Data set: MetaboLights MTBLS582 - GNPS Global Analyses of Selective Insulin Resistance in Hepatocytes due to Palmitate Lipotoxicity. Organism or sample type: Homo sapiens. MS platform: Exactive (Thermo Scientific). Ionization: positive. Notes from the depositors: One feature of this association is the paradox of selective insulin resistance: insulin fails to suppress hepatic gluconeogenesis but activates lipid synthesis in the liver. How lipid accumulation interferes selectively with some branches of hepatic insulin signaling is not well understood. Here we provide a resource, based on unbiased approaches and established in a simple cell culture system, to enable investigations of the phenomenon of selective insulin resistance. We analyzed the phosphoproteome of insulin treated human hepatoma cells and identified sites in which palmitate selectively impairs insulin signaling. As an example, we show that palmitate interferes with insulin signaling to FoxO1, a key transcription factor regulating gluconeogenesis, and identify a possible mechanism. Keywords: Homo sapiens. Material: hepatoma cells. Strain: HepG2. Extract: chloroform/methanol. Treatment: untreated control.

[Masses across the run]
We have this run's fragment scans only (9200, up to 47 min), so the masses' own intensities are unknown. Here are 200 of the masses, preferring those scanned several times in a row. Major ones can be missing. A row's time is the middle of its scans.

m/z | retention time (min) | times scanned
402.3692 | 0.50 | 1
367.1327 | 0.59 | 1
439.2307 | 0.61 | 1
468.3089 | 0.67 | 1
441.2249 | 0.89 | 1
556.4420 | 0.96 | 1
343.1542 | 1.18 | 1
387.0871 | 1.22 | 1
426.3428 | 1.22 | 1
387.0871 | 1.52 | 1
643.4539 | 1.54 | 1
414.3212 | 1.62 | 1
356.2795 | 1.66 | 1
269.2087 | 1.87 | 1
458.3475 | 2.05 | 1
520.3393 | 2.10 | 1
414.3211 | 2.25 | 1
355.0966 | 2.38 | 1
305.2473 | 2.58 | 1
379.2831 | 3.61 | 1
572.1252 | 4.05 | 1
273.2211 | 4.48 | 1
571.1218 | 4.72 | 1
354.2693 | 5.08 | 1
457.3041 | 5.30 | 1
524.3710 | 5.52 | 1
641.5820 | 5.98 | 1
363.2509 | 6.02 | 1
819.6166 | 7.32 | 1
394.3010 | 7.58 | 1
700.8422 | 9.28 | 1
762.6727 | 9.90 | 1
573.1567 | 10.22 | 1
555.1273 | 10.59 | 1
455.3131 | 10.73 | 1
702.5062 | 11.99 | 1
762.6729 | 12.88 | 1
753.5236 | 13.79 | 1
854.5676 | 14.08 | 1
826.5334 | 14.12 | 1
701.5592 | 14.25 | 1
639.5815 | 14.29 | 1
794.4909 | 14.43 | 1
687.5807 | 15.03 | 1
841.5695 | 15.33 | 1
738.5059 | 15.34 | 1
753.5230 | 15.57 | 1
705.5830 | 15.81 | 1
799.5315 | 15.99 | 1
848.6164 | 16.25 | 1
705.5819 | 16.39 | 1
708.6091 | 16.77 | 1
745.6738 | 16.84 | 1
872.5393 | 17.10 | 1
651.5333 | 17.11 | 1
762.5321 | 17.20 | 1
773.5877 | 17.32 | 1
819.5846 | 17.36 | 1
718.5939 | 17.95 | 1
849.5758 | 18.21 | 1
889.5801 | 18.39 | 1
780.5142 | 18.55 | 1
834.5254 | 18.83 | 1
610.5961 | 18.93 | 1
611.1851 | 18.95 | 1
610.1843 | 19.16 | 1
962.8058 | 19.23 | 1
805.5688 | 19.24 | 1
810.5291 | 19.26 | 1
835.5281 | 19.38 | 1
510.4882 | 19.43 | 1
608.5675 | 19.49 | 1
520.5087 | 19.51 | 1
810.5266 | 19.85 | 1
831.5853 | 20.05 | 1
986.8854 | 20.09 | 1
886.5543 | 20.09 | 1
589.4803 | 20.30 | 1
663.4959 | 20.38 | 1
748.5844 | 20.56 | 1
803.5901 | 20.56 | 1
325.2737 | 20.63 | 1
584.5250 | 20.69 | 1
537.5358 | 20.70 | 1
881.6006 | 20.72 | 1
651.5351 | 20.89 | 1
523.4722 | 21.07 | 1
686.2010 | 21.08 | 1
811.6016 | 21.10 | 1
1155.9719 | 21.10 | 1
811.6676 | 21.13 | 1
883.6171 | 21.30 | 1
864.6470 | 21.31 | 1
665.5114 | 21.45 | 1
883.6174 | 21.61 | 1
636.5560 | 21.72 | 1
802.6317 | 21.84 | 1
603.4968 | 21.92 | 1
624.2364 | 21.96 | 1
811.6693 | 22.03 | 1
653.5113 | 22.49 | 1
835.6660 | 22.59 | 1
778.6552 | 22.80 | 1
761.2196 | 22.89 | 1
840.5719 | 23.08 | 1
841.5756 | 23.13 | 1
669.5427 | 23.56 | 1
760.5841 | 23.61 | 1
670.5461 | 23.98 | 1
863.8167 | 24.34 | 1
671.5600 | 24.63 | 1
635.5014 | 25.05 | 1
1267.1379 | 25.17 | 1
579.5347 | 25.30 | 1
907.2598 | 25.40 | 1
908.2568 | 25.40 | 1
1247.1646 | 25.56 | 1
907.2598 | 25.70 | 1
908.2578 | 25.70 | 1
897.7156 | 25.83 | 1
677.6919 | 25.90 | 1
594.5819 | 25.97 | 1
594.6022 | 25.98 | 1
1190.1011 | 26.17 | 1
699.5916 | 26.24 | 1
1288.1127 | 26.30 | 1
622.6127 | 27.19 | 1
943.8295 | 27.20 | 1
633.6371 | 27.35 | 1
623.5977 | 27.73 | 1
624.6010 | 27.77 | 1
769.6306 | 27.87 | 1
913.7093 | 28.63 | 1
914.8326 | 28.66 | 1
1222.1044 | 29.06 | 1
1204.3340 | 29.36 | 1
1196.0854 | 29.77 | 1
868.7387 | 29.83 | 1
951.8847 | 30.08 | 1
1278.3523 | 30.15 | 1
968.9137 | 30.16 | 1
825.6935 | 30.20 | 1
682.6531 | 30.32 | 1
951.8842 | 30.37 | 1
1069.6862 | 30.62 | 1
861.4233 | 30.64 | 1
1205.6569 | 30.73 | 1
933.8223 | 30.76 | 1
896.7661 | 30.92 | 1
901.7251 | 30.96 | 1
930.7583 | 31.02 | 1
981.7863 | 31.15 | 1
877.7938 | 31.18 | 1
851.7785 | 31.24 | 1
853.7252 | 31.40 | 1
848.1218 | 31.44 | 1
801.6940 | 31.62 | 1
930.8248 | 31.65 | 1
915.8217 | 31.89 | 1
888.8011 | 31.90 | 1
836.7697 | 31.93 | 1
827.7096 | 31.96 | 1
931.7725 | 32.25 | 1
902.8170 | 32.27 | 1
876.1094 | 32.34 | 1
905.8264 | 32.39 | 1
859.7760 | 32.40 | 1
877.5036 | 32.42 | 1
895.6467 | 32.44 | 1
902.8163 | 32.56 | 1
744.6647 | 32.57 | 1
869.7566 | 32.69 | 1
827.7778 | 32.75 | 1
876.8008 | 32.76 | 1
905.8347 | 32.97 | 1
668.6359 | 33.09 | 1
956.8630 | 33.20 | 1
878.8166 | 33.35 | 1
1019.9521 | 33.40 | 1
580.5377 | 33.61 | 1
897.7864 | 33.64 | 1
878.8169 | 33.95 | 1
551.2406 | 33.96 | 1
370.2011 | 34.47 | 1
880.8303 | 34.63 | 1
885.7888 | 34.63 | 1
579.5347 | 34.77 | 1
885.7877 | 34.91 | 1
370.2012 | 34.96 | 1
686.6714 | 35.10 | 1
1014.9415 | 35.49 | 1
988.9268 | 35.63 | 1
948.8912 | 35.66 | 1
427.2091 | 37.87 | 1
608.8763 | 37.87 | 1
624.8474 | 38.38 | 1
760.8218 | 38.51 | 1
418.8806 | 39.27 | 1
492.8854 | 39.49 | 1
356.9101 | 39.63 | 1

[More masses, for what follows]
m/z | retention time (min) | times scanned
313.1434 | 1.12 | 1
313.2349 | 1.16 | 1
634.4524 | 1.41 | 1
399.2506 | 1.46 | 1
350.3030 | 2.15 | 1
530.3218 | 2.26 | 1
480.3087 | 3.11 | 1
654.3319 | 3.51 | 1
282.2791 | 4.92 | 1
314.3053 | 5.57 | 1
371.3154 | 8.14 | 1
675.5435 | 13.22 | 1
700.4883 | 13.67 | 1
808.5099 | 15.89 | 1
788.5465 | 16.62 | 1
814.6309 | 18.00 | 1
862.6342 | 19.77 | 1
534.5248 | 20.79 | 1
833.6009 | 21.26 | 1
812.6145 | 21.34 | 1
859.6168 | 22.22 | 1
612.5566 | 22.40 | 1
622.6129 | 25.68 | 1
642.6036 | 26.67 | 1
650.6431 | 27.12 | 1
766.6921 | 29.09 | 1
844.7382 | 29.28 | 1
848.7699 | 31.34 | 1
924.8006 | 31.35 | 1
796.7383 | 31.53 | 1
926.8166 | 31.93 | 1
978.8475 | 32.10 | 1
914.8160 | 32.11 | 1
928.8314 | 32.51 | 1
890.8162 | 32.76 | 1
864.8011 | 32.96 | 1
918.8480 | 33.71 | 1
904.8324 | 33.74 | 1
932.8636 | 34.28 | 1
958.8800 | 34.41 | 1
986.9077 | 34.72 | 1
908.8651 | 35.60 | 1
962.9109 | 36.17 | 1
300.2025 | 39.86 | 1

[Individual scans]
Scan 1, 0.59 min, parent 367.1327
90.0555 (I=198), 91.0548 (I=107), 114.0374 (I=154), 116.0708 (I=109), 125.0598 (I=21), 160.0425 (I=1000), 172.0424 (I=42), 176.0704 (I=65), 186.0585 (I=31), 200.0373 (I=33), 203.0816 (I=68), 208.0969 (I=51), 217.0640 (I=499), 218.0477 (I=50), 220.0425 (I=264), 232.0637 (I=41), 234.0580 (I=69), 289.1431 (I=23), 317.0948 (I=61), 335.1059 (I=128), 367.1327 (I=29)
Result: [M+H]+ of C17H22N2O5S, probably COC(=O)C(NC(=O)Cc1ccccc1)C1NC(C(=O)O)C(C)(C)S1. Likely class: Carboxylic acids and derivatives.
Assigned peaks: 90.0555 C3H8NO2+ | 91.0548 C7H7+ benzyl/tropylium | 114.0374 C5H8NS+ | 116.0708 C5H10NO2+ | 160.0425 C6H10NO2S+ from *C1NC(C(=O)O)C(C)(C)S1 | 172.0424 C7H10NO2S+ | 176.0704 C10H10NO2+ | 203.0816 C11H11N2O2+ | 208.0969 C11H14NO3+ from *C(NC(=O)Cc1ccccc1)C(=O)OC | 217.0640 C8H13N2O3S+ | 367.1327 C17H23N2O5S+ precursor
Chance of each structure for C17H22N2O5S [M+H]+: COC(=O)C(NC(=O)Cc1ccccc1)C1NC(C(=O)O)C(C)(C)S1: 72% | none of these: 28%

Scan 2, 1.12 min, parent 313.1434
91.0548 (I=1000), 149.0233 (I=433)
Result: [M+H]+ of C19H20O4: Benzyl butyl phthalate, CCCCOC(=O)c1ccccc1C(=O)OCc1ccccc1, or an isomer much like it.
Assigned peaks: 91.0548 C7H7+ | 149.0233 C8H5O3+

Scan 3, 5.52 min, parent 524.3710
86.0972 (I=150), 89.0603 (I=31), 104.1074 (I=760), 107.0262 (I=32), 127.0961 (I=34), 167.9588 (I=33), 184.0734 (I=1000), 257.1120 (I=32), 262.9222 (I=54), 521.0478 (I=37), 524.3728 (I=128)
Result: [M+H]+ of LPC 18:0, C26H54NO7P (rule-based lipid annotation).
Assigned peaks: 86.0972 C5H12N+ | 104.1074 C5H14NO+ | 184.0734 C5H15NO4P+ | 524.3728 C26H55NO7P+ precursor

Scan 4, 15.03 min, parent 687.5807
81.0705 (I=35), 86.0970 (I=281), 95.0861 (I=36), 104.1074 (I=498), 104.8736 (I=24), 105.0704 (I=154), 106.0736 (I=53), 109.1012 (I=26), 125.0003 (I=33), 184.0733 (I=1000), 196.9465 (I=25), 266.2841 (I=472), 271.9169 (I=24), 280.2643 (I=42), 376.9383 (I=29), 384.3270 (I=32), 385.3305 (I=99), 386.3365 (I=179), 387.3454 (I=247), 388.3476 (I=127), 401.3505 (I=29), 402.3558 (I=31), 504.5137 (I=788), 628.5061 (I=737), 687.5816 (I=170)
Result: Likely the lipid SM 34:0;O2 (C39H81N2O6P, [M+H-H2O]+).

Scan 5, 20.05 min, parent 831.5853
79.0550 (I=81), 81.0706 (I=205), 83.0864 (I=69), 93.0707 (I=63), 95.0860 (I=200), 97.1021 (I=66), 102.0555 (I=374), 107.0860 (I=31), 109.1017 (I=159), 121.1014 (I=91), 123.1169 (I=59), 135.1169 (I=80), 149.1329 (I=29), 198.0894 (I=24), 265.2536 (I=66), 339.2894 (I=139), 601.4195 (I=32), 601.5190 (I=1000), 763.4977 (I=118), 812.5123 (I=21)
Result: Tentatively the lipid PS 38:3 (C44H80NO10P, [M+NH4]+).
Assigned peaks: 79.0550 C6H7+ | 81.0706 C6H9+ | 83.0864 C6H11+ | 93.0707 C7H9+ | 95.0860 C7H11+ | 97.1021 C7H13+ | 102.0555 C4H8NO2+ | 109.1017 C8H13+ | 121.1014 C9H13+ | 123.1169 C9H15+ | 135.1169 C10H15+ | 265.2536 C18H33O+ | 601.5190 C34H69N2O6+

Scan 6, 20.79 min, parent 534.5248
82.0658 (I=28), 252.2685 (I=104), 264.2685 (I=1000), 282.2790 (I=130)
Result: Fragments are those of a ceramide. Mass fits Cer 18:1;O2/17:0, C35H69NO3, as [M+H-H2O]+.

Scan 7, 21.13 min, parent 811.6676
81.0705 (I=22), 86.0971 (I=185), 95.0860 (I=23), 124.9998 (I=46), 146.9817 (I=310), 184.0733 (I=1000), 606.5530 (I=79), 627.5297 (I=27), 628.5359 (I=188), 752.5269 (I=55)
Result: [M+H]+ of SM 42:3;O2, C47H91N2O6P.
Assigned peaks: 86.0971 C5H12N+ | 124.9998 C2H6O4P+ | 184.0733 C5H15NO4P+

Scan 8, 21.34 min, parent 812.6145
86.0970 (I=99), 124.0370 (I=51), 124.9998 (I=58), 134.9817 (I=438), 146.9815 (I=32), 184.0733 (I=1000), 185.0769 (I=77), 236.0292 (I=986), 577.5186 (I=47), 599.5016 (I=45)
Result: Likely the lipid PC 38:3 (C46H86NO8P, [M+H]+).

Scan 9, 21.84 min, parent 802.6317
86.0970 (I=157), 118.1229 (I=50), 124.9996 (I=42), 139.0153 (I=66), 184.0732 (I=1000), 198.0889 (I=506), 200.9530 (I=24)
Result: Lipid: PC 37:1 (C45H88NO8P, [M+H]+). Only the total of carbons and double bonds is known.
Assigned peaks: 86.0970 C5H12N+ | 118.1229 C6H16NO+ | 124.9996 C2H6O4P+ | 139.0153 C3H8O4P+ | 184.0732 C5H15NO4P+ | 198.0889 C6H17NO4P+

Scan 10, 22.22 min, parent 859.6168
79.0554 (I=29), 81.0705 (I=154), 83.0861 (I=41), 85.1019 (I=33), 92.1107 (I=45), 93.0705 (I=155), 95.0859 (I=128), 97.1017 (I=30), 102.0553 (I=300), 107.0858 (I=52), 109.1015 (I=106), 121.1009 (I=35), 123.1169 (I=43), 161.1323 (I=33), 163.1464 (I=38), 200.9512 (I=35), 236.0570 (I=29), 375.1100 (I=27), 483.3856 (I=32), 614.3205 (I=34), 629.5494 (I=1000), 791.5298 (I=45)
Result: Tentatively the lipid PS 40:3 (C46H84NO10P, [M+NH4]+).
Assigned peaks: 81.0705 C6H9+ | 83.0861 C6H11+ | 93.0705 C7H9+ | 95.0859 C7H11+ | 102.0553 C4H8NO2+ | 107.0858 C8H11+ | 109.1015 C8H13+ | 123.1169 C9H15+ | 629.5494 C36H73N2O6+

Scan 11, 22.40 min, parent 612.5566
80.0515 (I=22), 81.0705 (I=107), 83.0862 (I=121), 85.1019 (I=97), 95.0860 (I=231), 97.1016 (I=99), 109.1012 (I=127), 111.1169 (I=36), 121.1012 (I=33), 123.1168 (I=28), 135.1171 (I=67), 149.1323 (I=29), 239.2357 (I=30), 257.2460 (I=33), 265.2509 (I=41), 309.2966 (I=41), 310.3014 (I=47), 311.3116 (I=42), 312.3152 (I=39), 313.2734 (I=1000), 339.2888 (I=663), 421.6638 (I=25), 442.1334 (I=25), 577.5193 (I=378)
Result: [M+NH4]+ of DG 16:0_18:1, C37H70O5 (rule-based lipid annotation). Double-bond positions are not determined.
Assigned peaks: 81.0705 C6H9+ | 83.0862 C6H11+ | 85.1019 C6H13+ | 95.0860 C7H11+ | 97.1016 C7H13+ | 109.1012 C8H13+ | 135.1171 C10H15+

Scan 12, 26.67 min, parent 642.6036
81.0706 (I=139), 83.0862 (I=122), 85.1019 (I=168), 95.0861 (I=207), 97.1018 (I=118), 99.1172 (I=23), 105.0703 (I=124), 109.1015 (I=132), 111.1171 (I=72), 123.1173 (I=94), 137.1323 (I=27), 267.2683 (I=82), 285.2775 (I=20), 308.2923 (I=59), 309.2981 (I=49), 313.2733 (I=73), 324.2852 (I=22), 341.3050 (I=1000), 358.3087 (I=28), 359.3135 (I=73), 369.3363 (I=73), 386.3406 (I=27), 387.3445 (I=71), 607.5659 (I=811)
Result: The fragments point to diacylglycerol: DG 18:0_18:0, C39H76O5, [M+NH4]+.
Assigned peaks: 81.0706 C6H9+ | 83.0862 C6H11+ | 85.1019 C6H13+ | 95.0861 C7H11+ | 97.1018 C7H13+ | 105.0703 C8H9+ | 109.1015 C8H13+ | 111.1171 C8H15+ | 123.1173 C9H15+ | 267.2683 C18H35O+

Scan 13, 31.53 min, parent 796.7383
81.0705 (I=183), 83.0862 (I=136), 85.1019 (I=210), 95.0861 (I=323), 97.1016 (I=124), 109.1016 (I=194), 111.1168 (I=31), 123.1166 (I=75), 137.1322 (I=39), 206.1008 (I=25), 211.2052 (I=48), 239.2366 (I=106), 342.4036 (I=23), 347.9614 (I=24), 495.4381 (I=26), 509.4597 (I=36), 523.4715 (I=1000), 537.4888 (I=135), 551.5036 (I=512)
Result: Lipid: TG 46:0 (C49H94O6, [M+NH4]+).
Assigned peaks: 81.0705 C6H9+ | 83.0862 C6H11+ | 85.1019 C6H13+ | 95.0861 C7H11+ | 97.1016 C7H13+ | 109.1016 C8H13+ | 123.1166 C9H15+ | 537.4888 C34H65O4+

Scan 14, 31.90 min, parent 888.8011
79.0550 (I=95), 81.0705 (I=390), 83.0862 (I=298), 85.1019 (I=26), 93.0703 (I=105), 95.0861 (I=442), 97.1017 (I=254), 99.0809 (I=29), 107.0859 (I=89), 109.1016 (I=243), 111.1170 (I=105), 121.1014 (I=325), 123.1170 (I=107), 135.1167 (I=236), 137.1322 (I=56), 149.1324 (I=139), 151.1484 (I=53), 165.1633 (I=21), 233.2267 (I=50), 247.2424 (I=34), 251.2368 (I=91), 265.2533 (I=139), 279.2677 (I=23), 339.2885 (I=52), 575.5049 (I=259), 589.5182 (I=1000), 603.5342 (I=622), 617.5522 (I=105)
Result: Level 3: TG 53:3 | C56H102O6 | [M+NH4]+.
Assigned peaks: 79.0550 C6H7+ | 81.0705 C6H9+ | 83.0862 C6H11+ | 93.0703 C7H9+ | 95.0861 C7H11+ | 97.1017 C7H13+ | 107.0859 C8H11+ | 109.1016 C8H13+ | 111.1170 C8H15+ | 121.1014 C9H13+ | 123.1170 C9H15+ | 135.1167 C10H15+ | 137.1322 C10H17+ | 149.1324 C11H17+ | 151.1484 C11H19+ | 233.2267 C17H29+ | 265.2533 C18H33O+ | 575.5049 C37H67O4+ | 617.5522 C40H73O4+

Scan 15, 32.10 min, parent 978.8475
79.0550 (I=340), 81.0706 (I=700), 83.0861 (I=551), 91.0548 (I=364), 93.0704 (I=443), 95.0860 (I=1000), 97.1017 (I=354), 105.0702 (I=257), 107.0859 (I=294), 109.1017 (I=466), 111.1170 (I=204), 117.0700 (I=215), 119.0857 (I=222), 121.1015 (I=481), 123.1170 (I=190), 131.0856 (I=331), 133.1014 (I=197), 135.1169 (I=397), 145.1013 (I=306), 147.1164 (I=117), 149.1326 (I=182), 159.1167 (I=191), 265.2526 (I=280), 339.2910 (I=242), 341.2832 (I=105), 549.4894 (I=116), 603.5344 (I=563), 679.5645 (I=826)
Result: Lipid: TG 60:7 (C63H108O6, [M+NH4]+). Only the total of carbons and double bonds is known.
Assigned peaks: 79.0550 C6H7+ | 81.0706 C6H9+ | 83.0861 C6H11+ | 91.0548 C7H7+ | 93.0704 C7H9+ | 95.0860 C7H11+ | 97.1017 C7H13+ | 105.0702 C8H9+ | 107.0859 C8H11+ | 109.1017 C8H13+ | 111.1170 C8H15+ | 117.0700 C9H9+ | 119.0857 C9H11+ | 121.1015 C9H13+ | 123.1170 C9H15+ | 131.0856 C10H11+ | 133.1014 C10H13+ | 135.1169 C10H15+ | 145.1013 C11H13+ | 147.1164 C11H15+ | 149.1326 C11H17+ | 159.1167 C12H15+ | 339.2910 C21H39O3+ | 549.4894 C35H65O4+

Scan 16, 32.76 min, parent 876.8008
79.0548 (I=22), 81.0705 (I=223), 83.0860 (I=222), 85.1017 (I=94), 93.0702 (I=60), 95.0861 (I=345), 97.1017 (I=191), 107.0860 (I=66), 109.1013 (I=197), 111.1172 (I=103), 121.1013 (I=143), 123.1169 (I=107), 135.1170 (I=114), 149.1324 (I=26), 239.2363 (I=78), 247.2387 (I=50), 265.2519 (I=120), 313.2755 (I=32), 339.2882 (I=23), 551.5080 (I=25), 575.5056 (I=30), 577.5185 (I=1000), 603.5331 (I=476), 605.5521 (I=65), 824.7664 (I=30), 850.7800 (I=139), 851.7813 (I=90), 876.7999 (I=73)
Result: triacylglycerol; TG 52:2; C55H102O6; [M+NH4]+. Sum composition; the individual chains are not resolved.
Assigned peaks: 81.0705 C6H9+ | 83.0860 C6H11+ | 85.1017 C6H13+ | 93.0702 C7H9+ | 95.0861 C7H11+ | 97.1017 C7H13+ | 107.0860 C8H11+ | 109.1013 C8H13+ | 111.1172 C8H15+ | 121.1013 C9H13+ | 123.1169 C9H15+ | 135.1170 C10H15+ | 605.5521 C39H73O4+ | 876.7999 C55H106NO6+ precursor

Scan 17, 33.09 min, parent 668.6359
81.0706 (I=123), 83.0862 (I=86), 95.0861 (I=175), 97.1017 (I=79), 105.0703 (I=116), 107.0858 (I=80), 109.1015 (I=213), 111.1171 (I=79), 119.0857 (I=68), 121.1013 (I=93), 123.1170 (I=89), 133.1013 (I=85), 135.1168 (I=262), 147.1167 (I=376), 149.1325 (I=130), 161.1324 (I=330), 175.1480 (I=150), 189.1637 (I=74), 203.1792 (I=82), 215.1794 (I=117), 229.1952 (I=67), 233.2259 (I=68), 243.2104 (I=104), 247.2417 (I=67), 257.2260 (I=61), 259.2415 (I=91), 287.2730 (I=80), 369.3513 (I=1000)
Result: Lipid: CE 18:1 (C45H78O2, [M+NH4]+). Double-bond position and branching are not determined.
Assigned peaks: 81.0706 C6H9+ | 83.0862 C6H11+ | 95.0861 C7H11+ | 97.1017 C7H13+ | 105.0703 C8H9+ | 107.0858 C8H11+ | 109.1015 C8H13+ | 111.1171 C8H15+ | 119.0857 C9H11+ | 121.1013 C9H13+ | 123.1170 C9H15+ | 133.1013 C10H13+ | 135.1168 C10H15+ | 147.1167 C11H15+ | 149.1325 C11H17+ | 161.1324 C12H17+ | 175.1480 C13H19+ | 189.1637 C14H21+ | 203.1792 C15H23+ | 215.1794 C16H23+ | 229.1952 C17H25+

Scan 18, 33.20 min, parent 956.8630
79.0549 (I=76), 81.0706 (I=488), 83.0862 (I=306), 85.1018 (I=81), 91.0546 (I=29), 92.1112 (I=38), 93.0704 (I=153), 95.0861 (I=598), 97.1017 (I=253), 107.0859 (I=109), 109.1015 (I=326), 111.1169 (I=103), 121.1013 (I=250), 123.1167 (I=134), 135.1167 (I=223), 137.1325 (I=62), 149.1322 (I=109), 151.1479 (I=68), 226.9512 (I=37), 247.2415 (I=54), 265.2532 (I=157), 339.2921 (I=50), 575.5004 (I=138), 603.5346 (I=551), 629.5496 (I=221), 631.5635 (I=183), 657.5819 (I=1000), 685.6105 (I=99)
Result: Level 3: TG 58:4 | C61H110O6 | [M+NH4]+. Only the total of carbons and double bonds is known.
Assigned peaks: 79.0549 C6H7+ | 81.0706 C6H9+ | 83.0862 C6H11+ | 85.1018 C6H13+ | 93.0704 C7H9+ | 95.0861 C7H11+ | 97.1017 C7H13+ | 107.0859 C8H11+ | 109.1015 C8H13+ | 111.1169 C8H15+ | 121.1013 C9H13+ | 123.1167 C9H15+ | 135.1167 C10H15+ | 137.1325 C10H17+ | 149.1322 C11H17+ | 151.1479 C11H19+ | 265.2532 C18H33O+

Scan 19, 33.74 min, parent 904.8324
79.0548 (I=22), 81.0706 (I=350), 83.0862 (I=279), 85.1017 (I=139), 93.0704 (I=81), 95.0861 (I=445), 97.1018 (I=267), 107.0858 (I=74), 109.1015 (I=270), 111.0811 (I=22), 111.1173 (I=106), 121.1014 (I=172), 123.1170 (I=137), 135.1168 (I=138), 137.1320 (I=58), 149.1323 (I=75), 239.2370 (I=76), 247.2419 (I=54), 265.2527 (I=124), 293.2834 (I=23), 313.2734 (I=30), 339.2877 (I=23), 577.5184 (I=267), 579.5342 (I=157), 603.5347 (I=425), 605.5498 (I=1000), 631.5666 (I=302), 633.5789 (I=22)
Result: triacylglycerol; TG 54:2; C57H106O6; [M+NH4]+. Only the total of carbons and double bonds is known.
Assigned peaks: 81.0706 C6H9+ | 83.0862 C6H11+ | 85.1017 C6H13+ | 93.0704 C7H9+ | 95.0861 C7H11+ | 97.1018 C7H13+ | 107.0858 C8H11+ | 109.1015 C8H13+ | 111.1173 C8H15+ | 121.1014 C9H13+ | 123.1170 C9H15+ | 135.1168 C10H15+ | 137.1320 C10H17+ | 149.1323 C11H17+ | 239.2370 C16H31O+ | 265.2527 C18H33O+ | 631.5666 C41H75O4+

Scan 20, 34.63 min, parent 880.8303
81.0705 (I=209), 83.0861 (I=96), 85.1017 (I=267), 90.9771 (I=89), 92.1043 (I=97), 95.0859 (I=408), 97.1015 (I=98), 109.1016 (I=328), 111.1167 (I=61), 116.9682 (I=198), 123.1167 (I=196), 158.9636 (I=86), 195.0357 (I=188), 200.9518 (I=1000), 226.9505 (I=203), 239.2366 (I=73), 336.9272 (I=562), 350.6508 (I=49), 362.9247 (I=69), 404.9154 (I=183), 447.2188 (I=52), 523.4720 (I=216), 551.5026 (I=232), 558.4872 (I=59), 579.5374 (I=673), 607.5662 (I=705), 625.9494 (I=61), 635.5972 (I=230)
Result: Lipid: TG 52:0 (C55H106O6, [M+NH4]+). Sum composition; the individual chains are not resolved.
Assigned peaks: 81.0705 C6H9+ | 83.0861 C6H11+ | 85.1017 C6H13+ | 95.0859 C7H11+ | 97.1015 C7H13+ | 109.1016 C8H13+ | 111.1167 C8H15+ | 123.1167 C9H15+ | 579.5374 C37H71O4+

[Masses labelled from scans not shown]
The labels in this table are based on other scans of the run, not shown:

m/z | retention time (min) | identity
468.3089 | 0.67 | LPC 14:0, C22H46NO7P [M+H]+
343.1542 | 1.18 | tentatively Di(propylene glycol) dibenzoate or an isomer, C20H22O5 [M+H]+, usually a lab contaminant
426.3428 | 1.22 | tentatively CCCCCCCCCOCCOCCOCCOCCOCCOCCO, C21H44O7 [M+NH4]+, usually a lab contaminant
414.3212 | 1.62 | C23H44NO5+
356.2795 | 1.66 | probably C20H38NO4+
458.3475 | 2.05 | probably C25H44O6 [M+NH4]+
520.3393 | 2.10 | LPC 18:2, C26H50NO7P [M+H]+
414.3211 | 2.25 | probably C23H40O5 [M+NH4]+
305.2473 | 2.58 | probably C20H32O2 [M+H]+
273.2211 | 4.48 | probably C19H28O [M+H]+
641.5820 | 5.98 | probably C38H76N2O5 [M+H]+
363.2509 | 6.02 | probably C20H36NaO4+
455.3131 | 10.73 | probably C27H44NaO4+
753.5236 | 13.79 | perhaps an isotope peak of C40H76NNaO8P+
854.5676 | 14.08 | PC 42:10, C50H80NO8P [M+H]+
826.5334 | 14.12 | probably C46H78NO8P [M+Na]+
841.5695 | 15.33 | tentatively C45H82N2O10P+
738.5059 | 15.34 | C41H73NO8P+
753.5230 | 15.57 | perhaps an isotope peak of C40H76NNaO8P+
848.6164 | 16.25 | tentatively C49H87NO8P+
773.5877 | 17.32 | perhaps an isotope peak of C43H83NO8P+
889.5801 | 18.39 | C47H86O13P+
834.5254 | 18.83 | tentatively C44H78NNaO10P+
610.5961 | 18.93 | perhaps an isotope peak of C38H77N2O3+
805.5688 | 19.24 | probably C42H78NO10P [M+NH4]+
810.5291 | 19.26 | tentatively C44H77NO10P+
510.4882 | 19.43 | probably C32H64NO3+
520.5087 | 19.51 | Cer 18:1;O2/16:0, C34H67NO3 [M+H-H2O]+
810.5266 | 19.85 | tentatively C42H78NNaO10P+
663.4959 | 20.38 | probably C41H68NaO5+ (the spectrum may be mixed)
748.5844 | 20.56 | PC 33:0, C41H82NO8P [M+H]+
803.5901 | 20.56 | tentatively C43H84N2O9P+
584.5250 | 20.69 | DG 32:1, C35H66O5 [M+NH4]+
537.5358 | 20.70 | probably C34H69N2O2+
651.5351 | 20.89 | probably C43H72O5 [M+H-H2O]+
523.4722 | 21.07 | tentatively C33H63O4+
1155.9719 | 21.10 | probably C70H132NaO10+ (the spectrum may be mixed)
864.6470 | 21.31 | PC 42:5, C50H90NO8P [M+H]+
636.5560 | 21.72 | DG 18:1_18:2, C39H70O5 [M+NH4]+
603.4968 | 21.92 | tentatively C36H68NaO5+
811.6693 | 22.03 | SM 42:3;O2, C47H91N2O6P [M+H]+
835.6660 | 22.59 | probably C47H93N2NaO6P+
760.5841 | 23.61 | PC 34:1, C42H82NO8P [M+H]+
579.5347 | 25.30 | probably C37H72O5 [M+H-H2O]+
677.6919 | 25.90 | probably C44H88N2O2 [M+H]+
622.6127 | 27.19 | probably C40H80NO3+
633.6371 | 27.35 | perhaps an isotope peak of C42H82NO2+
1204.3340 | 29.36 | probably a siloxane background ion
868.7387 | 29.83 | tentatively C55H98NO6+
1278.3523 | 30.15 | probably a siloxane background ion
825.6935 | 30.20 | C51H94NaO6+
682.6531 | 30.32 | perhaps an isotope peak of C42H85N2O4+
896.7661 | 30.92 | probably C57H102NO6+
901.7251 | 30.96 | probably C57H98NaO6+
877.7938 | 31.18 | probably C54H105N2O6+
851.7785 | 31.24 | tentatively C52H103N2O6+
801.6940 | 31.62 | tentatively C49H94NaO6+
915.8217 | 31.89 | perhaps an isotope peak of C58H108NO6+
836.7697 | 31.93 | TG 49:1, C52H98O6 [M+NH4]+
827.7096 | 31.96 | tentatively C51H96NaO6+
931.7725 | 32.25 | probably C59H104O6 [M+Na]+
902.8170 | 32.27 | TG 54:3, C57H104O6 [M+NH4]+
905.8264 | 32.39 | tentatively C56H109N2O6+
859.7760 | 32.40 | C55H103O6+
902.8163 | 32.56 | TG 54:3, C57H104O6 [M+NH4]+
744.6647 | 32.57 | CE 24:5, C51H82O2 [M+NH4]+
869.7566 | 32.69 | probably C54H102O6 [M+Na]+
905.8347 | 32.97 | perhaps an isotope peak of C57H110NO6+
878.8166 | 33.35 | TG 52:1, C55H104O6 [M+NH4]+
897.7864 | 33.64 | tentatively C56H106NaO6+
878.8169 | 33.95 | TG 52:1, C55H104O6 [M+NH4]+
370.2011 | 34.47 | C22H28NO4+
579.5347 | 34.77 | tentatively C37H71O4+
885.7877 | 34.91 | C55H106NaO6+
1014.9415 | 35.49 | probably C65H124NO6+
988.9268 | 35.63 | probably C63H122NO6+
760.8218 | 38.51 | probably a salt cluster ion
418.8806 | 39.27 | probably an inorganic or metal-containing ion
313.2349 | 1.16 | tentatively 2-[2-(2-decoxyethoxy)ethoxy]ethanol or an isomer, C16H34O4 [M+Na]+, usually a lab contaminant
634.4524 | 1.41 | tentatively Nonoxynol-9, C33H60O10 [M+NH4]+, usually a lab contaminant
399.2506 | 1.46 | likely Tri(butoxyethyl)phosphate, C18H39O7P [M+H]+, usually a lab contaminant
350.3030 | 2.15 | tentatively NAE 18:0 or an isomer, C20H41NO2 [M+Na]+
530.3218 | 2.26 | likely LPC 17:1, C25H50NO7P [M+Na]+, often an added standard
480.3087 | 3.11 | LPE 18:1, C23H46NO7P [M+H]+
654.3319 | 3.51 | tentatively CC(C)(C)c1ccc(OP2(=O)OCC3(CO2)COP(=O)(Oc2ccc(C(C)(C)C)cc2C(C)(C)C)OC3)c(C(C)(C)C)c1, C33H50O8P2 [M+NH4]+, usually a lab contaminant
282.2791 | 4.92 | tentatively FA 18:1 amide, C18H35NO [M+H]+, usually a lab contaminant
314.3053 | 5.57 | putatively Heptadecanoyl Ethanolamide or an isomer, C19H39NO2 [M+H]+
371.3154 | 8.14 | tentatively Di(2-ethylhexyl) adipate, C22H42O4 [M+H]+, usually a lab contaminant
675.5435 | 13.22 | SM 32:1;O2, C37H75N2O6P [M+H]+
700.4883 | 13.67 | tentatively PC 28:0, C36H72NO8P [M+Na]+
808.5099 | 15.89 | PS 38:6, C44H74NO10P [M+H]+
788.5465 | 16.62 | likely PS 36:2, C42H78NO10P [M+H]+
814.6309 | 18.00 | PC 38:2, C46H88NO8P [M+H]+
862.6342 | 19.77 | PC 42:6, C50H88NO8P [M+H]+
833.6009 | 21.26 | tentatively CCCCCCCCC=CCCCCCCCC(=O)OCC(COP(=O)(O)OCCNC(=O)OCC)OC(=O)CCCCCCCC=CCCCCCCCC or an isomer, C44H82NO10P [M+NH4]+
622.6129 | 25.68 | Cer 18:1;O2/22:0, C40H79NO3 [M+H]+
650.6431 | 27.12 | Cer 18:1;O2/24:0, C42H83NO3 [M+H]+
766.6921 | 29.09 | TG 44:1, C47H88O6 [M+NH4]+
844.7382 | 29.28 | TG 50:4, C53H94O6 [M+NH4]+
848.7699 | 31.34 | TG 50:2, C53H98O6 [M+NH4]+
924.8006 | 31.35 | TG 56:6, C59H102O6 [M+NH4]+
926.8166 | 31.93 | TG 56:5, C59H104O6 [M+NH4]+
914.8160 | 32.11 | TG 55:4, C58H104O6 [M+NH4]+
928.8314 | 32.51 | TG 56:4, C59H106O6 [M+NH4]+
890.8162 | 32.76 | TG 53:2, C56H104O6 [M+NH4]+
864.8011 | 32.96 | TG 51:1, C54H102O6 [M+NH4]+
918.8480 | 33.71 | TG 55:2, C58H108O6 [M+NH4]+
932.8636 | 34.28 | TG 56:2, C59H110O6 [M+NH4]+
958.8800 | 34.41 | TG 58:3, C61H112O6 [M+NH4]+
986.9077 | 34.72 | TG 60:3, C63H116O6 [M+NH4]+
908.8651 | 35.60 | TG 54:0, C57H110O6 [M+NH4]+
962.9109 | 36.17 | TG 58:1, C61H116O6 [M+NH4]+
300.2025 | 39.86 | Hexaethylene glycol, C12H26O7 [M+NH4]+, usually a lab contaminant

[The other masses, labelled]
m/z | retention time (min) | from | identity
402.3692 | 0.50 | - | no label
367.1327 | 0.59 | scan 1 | likely COC(=O)C(NC(=O)Cc1ccccc1)C1NC(C(=O)O)C(C)(C)S1, C17H22N2O5S [M+H]+
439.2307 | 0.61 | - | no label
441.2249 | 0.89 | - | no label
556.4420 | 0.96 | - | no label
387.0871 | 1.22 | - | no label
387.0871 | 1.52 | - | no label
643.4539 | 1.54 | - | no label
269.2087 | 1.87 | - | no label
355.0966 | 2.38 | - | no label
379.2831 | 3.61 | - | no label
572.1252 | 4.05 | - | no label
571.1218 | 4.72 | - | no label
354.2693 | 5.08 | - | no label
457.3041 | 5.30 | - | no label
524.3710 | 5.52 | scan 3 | LPC 18:0, C26H54NO7P [M+H]+
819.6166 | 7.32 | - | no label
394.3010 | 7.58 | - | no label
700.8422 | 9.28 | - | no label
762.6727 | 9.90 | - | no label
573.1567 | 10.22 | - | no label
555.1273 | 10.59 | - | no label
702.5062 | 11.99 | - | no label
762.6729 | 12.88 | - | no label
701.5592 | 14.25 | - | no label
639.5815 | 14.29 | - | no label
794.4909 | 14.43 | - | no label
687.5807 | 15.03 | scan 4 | likely SM 34:0;O2, C39H81N2O6P [M+H-H2O]+
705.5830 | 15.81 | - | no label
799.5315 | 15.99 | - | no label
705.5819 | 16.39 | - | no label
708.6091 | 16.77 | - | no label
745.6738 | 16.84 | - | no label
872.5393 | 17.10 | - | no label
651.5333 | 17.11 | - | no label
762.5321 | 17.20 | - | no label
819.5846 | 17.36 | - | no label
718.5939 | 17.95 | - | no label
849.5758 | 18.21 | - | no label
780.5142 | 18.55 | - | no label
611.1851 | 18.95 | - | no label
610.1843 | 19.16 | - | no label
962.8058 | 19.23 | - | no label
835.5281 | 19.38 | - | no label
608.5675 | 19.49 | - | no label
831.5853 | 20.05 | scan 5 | tentatively PS 38:3, C44H80NO10P [M+NH4]+
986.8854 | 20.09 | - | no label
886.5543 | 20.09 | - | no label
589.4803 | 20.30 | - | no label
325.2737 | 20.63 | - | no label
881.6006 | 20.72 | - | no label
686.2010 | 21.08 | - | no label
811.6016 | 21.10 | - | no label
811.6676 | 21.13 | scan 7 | SM 42:3;O2, C47H91N2O6P [M+H]+
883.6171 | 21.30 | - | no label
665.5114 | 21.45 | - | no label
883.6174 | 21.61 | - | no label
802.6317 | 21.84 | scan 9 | PC 37:1, C45H88NO8P [M+H]+
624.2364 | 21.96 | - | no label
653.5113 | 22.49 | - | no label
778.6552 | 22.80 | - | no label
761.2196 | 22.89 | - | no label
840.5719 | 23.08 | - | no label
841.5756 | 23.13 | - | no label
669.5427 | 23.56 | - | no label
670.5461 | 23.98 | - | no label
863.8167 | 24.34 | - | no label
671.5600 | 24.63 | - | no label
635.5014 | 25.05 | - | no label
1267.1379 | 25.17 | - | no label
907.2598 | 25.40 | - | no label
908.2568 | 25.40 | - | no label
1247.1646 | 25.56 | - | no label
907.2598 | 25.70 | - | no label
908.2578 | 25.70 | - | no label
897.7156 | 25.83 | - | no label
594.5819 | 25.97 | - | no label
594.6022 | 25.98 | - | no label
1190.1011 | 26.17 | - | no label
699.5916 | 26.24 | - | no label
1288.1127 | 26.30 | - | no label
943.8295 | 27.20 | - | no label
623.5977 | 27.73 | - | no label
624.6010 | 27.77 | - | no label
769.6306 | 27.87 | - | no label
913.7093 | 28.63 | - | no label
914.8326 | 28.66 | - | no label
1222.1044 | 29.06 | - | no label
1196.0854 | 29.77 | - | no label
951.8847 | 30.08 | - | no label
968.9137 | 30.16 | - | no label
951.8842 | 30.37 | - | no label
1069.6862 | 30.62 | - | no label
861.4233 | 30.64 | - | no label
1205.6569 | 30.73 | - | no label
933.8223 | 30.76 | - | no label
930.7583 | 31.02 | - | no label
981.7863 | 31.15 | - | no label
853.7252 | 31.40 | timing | probably [M+Na]+ of the molecule that gives 848.7699 (TG 50:2)
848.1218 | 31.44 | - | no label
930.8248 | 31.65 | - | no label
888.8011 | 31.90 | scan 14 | TG 53:3, C56H102O6 [M+NH4]+
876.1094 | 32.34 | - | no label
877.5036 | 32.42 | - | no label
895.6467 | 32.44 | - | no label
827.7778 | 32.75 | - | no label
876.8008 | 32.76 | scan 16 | TG 52:2, C55H102O6 [M+NH4]+
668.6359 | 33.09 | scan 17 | CE 18:1, C45H78O2 [M+NH4]+
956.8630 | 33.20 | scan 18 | TG 58:4, C61H110O6 [M+NH4]+
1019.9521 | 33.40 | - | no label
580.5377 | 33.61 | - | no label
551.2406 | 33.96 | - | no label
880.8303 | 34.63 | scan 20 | TG 52:0, C55H106O6 [M+NH4]+
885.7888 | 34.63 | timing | probably [M+Na]+ of the molecule that gives 880.8303 (TG 52:0)
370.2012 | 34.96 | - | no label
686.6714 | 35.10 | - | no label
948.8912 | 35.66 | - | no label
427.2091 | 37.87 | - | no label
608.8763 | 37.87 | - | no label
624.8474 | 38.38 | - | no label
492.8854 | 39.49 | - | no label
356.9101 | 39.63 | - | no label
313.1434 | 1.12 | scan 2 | Benzyl butyl phthalate or an isomer, C19H20O4 [M+H]+, usually a lab contaminant
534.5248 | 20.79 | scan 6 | Cer 18:1;O2/17:0, C35H69NO3 [M+H-H2O]+
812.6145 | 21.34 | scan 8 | likely PC 38:3, C46H86NO8P [M+H]+
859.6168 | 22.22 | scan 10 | tentatively PS 40:3, C46H84NO10P [M+NH4]+
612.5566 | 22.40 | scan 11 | DG 16:0_18:1, C37H70O5 [M+NH4]+
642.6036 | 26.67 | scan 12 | DG 18:0_18:0, C39H76O5 [M+NH4]+
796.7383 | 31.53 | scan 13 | TG 46:0, C49H94O6 [M+NH4]+
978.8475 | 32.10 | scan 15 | TG 60:7, C63H108O6 [M+NH4]+
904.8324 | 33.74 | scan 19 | TG 54:2, C57H106O6 [M+NH4]+

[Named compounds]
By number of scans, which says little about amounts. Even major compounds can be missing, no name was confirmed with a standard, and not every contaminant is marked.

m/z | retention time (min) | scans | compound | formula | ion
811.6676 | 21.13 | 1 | SM 42:3;O2 | C47H91N2O6P | [M+H]+
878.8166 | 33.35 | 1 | TG 52:1 | C55H104O6 | [M+NH4]+
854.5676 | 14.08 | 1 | PC 42:10 | C50H80NO8P | [M+H]+
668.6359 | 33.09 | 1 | CE 18:1 | C45H78O2 | [M+NH4]+
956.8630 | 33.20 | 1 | TG 58:4 | C61H110O6 | [M+NH4]+
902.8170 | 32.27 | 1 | TG 54:3 | C57H104O6 | [M+NH4]+
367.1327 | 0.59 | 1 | likely COC(=O)C(NC(=O)Cc1ccccc1)C1NC(C(=O)O)C(C)(C)S1 | C17H22N2O5S | [M+H]+
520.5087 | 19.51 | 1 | Cer 18:1;O2/16:0 | C34H67NO3 | [M+H-H2O]+
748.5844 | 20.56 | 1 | PC 33:0 | C41H82NO8P | [M+H]+
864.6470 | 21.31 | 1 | PC 42:5 | C50H90NO8P | [M+H]+
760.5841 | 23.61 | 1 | PC 34:1 | C42H82NO8P | [M+H]+
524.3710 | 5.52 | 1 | LPC 18:0 | C26H54NO7P | [M+H]+
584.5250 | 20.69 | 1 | DG 32:1 | C35H66O5 | [M+NH4]+
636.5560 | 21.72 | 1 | DG 18:1_18:2 | C39H70O5 | [M+NH4]+
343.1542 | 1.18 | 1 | tentatively Di(propylene glycol) dibenzoate or an isomer, usually a lab contaminant | C20H22O5 | [M+H]+
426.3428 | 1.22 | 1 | tentatively CCCCCCCCCOCCOCCOCCOCCOCCOCCO, usually a lab contaminant | C21H44O7 | [M+NH4]+
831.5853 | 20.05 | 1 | tentatively PS 38:3 | C44H80NO10P | [M+NH4]+
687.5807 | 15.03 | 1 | likely SM 34:0;O2 | C39H81N2O6P | [M+H-H2O]+
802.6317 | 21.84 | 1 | PC 37:1 | C45H88NO8P | [M+H]+
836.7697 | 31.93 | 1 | TG 49:1 | C52H98O6 | [M+NH4]+
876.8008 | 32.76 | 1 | TG 52:2 | C55H102O6 | [M+NH4]+
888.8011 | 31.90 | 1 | TG 53:3 | C56H102O6 | [M+NH4]+
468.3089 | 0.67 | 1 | LPC 14:0 | C22H46NO7P | [M+H]+
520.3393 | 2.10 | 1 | LPC 18:2 | C26H50NO7P | [M+H]+
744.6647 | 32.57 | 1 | CE 24:5 | C51H82O2 | [M+NH4]+
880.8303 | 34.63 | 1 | TG 52:0 | C55H106O6 | [M+NH4]+
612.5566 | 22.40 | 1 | DG 16:0_18:1 | C37H70O5 | [M+NH4]+
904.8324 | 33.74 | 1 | TG 54:2 | C57H106O6 | [M+NH4]+
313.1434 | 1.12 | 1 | Benzyl butyl phthalate or an isomer, usually a lab contaminant | C19H20O4 | [M+H]+
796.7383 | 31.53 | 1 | TG 46:0 | C49H94O6 | [M+NH4]+
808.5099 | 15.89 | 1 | PS 38:6 | C44H74NO10P | [M+H]+
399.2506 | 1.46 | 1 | likely Tri(butoxyethyl)phosphate, usually a lab contaminant | C18H39O7P | [M+H]+
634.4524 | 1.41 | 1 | tentatively Nonoxynol-9, usually a lab contaminant | C33H60O10 | [M+NH4]+
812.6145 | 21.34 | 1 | likely PC 38:3 | C46H86NO8P | [M+H]+
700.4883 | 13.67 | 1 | tentatively PC 28:0 | C36H72NO8P | [M+Na]+
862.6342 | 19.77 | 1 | PC 42:6 | C50H88NO8P | [M+H]+
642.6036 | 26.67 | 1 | DG 18:0_18:0 | C39H76O5 | [M+NH4]+
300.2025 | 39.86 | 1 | Hexaethylene glycol, usually a lab contaminant | C12H26O7 | [M+NH4]+
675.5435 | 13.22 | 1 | SM 32:1;O2 | C37H75N2O6P | [M+H]+
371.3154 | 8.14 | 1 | tentatively Di(2-ethylhexyl) adipate, usually a lab contaminant | C22H42O4 | [M+H]+
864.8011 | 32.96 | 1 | TG 51:1 | C54H102O6 | [M+NH4]+
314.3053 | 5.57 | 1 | putatively Heptadecanoyl Ethanolamide or an isomer | C19H39NO2 | [M+H]+
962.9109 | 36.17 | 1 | TG 58:1 | C61H116O6 | [M+NH4]+
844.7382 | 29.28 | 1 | TG 50:4 | C53H94O6 | [M+NH4]+
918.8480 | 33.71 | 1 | TG 55:2 | C58H108O6 | [M+NH4]+
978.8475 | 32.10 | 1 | TG 60:7 | C63H108O6 | [M+NH4]+
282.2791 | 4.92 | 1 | tentatively FA 18:1 amide, usually a lab contaminant | C18H35NO | [M+H]+
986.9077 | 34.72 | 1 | TG 60:3 | C63H116O6 | [M+NH4]+
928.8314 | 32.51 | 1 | TG 56:4 | C59H106O6 | [M+NH4]+
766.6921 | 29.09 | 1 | TG 44:1 | C47H88O6 | [M+NH4]+
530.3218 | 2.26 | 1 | likely LPC 17:1, often an added standard | C25H50NO7P | [M+Na]+
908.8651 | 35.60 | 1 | TG 54:0 | C57H110O6 | [M+NH4]+
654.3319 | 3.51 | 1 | tentatively CC(C)(C)c1ccc(OP2(=O)OCC3(CO2)COP(=O)(Oc2ccc(C(C)(C)C)cc2C(C)(C)C)OC3)c(C(C)(C)C)c1, usually a lab contaminant | C33H50O8P2 | [M+NH4]+
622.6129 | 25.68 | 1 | Cer 18:1;O2/22:0 | C40H79NO3 | [M+H]+
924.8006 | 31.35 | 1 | TG 56:6 | C59H102O6 | [M+NH4]+
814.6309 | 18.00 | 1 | PC 38:2 | C46H88NO8P | [M+H]+
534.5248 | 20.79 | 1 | Cer 18:1;O2/17:0 | C35H69NO3 | [M+H-H2O]+
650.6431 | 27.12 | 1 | Cer 18:1;O2/24:0 | C42H83NO3 | [M+H]+
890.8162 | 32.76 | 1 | TG 53:2 | C56H104O6 | [M+NH4]+
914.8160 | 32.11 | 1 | TG 55:4 | C58H104O6 | [M+NH4]+
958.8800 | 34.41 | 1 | TG 58:3 | C61H112O6 | [M+NH4]+
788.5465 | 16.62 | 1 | likely PS 36:2 | C42H78NO10P | [M+H]+
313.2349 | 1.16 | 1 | tentatively 2-[2-(2-decoxyethoxy)ethoxy]ethanol or an isomer, usually a lab contaminant | C16H34O4 | [M+Na]+
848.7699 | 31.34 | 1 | TG 50:2 | C53H98O6 | [M+NH4]+
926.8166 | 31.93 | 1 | TG 56:5 | C59H104O6 | [M+NH4]+
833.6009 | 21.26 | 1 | tentatively CCCCCCCCC=CCCCCCCCC(=O)OCC(COP(=O)(O)OCCNC(=O)OCC)OC(=O)CCCCCCCC=CCCCCCCCC or an isomer | C44H82NO10P | [M+NH4]+
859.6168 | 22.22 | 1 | tentatively PS 40:3 | C46H84NO10P | [M+NH4]+
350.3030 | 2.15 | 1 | tentatively NAE 18:0 or an isomer | C20H41NO2 | [M+Na]+
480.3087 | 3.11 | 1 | LPE 18:1 | C23H46NO7P | [M+H]+
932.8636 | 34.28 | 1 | TG 56:2 | C59H110O6 | [M+NH4]+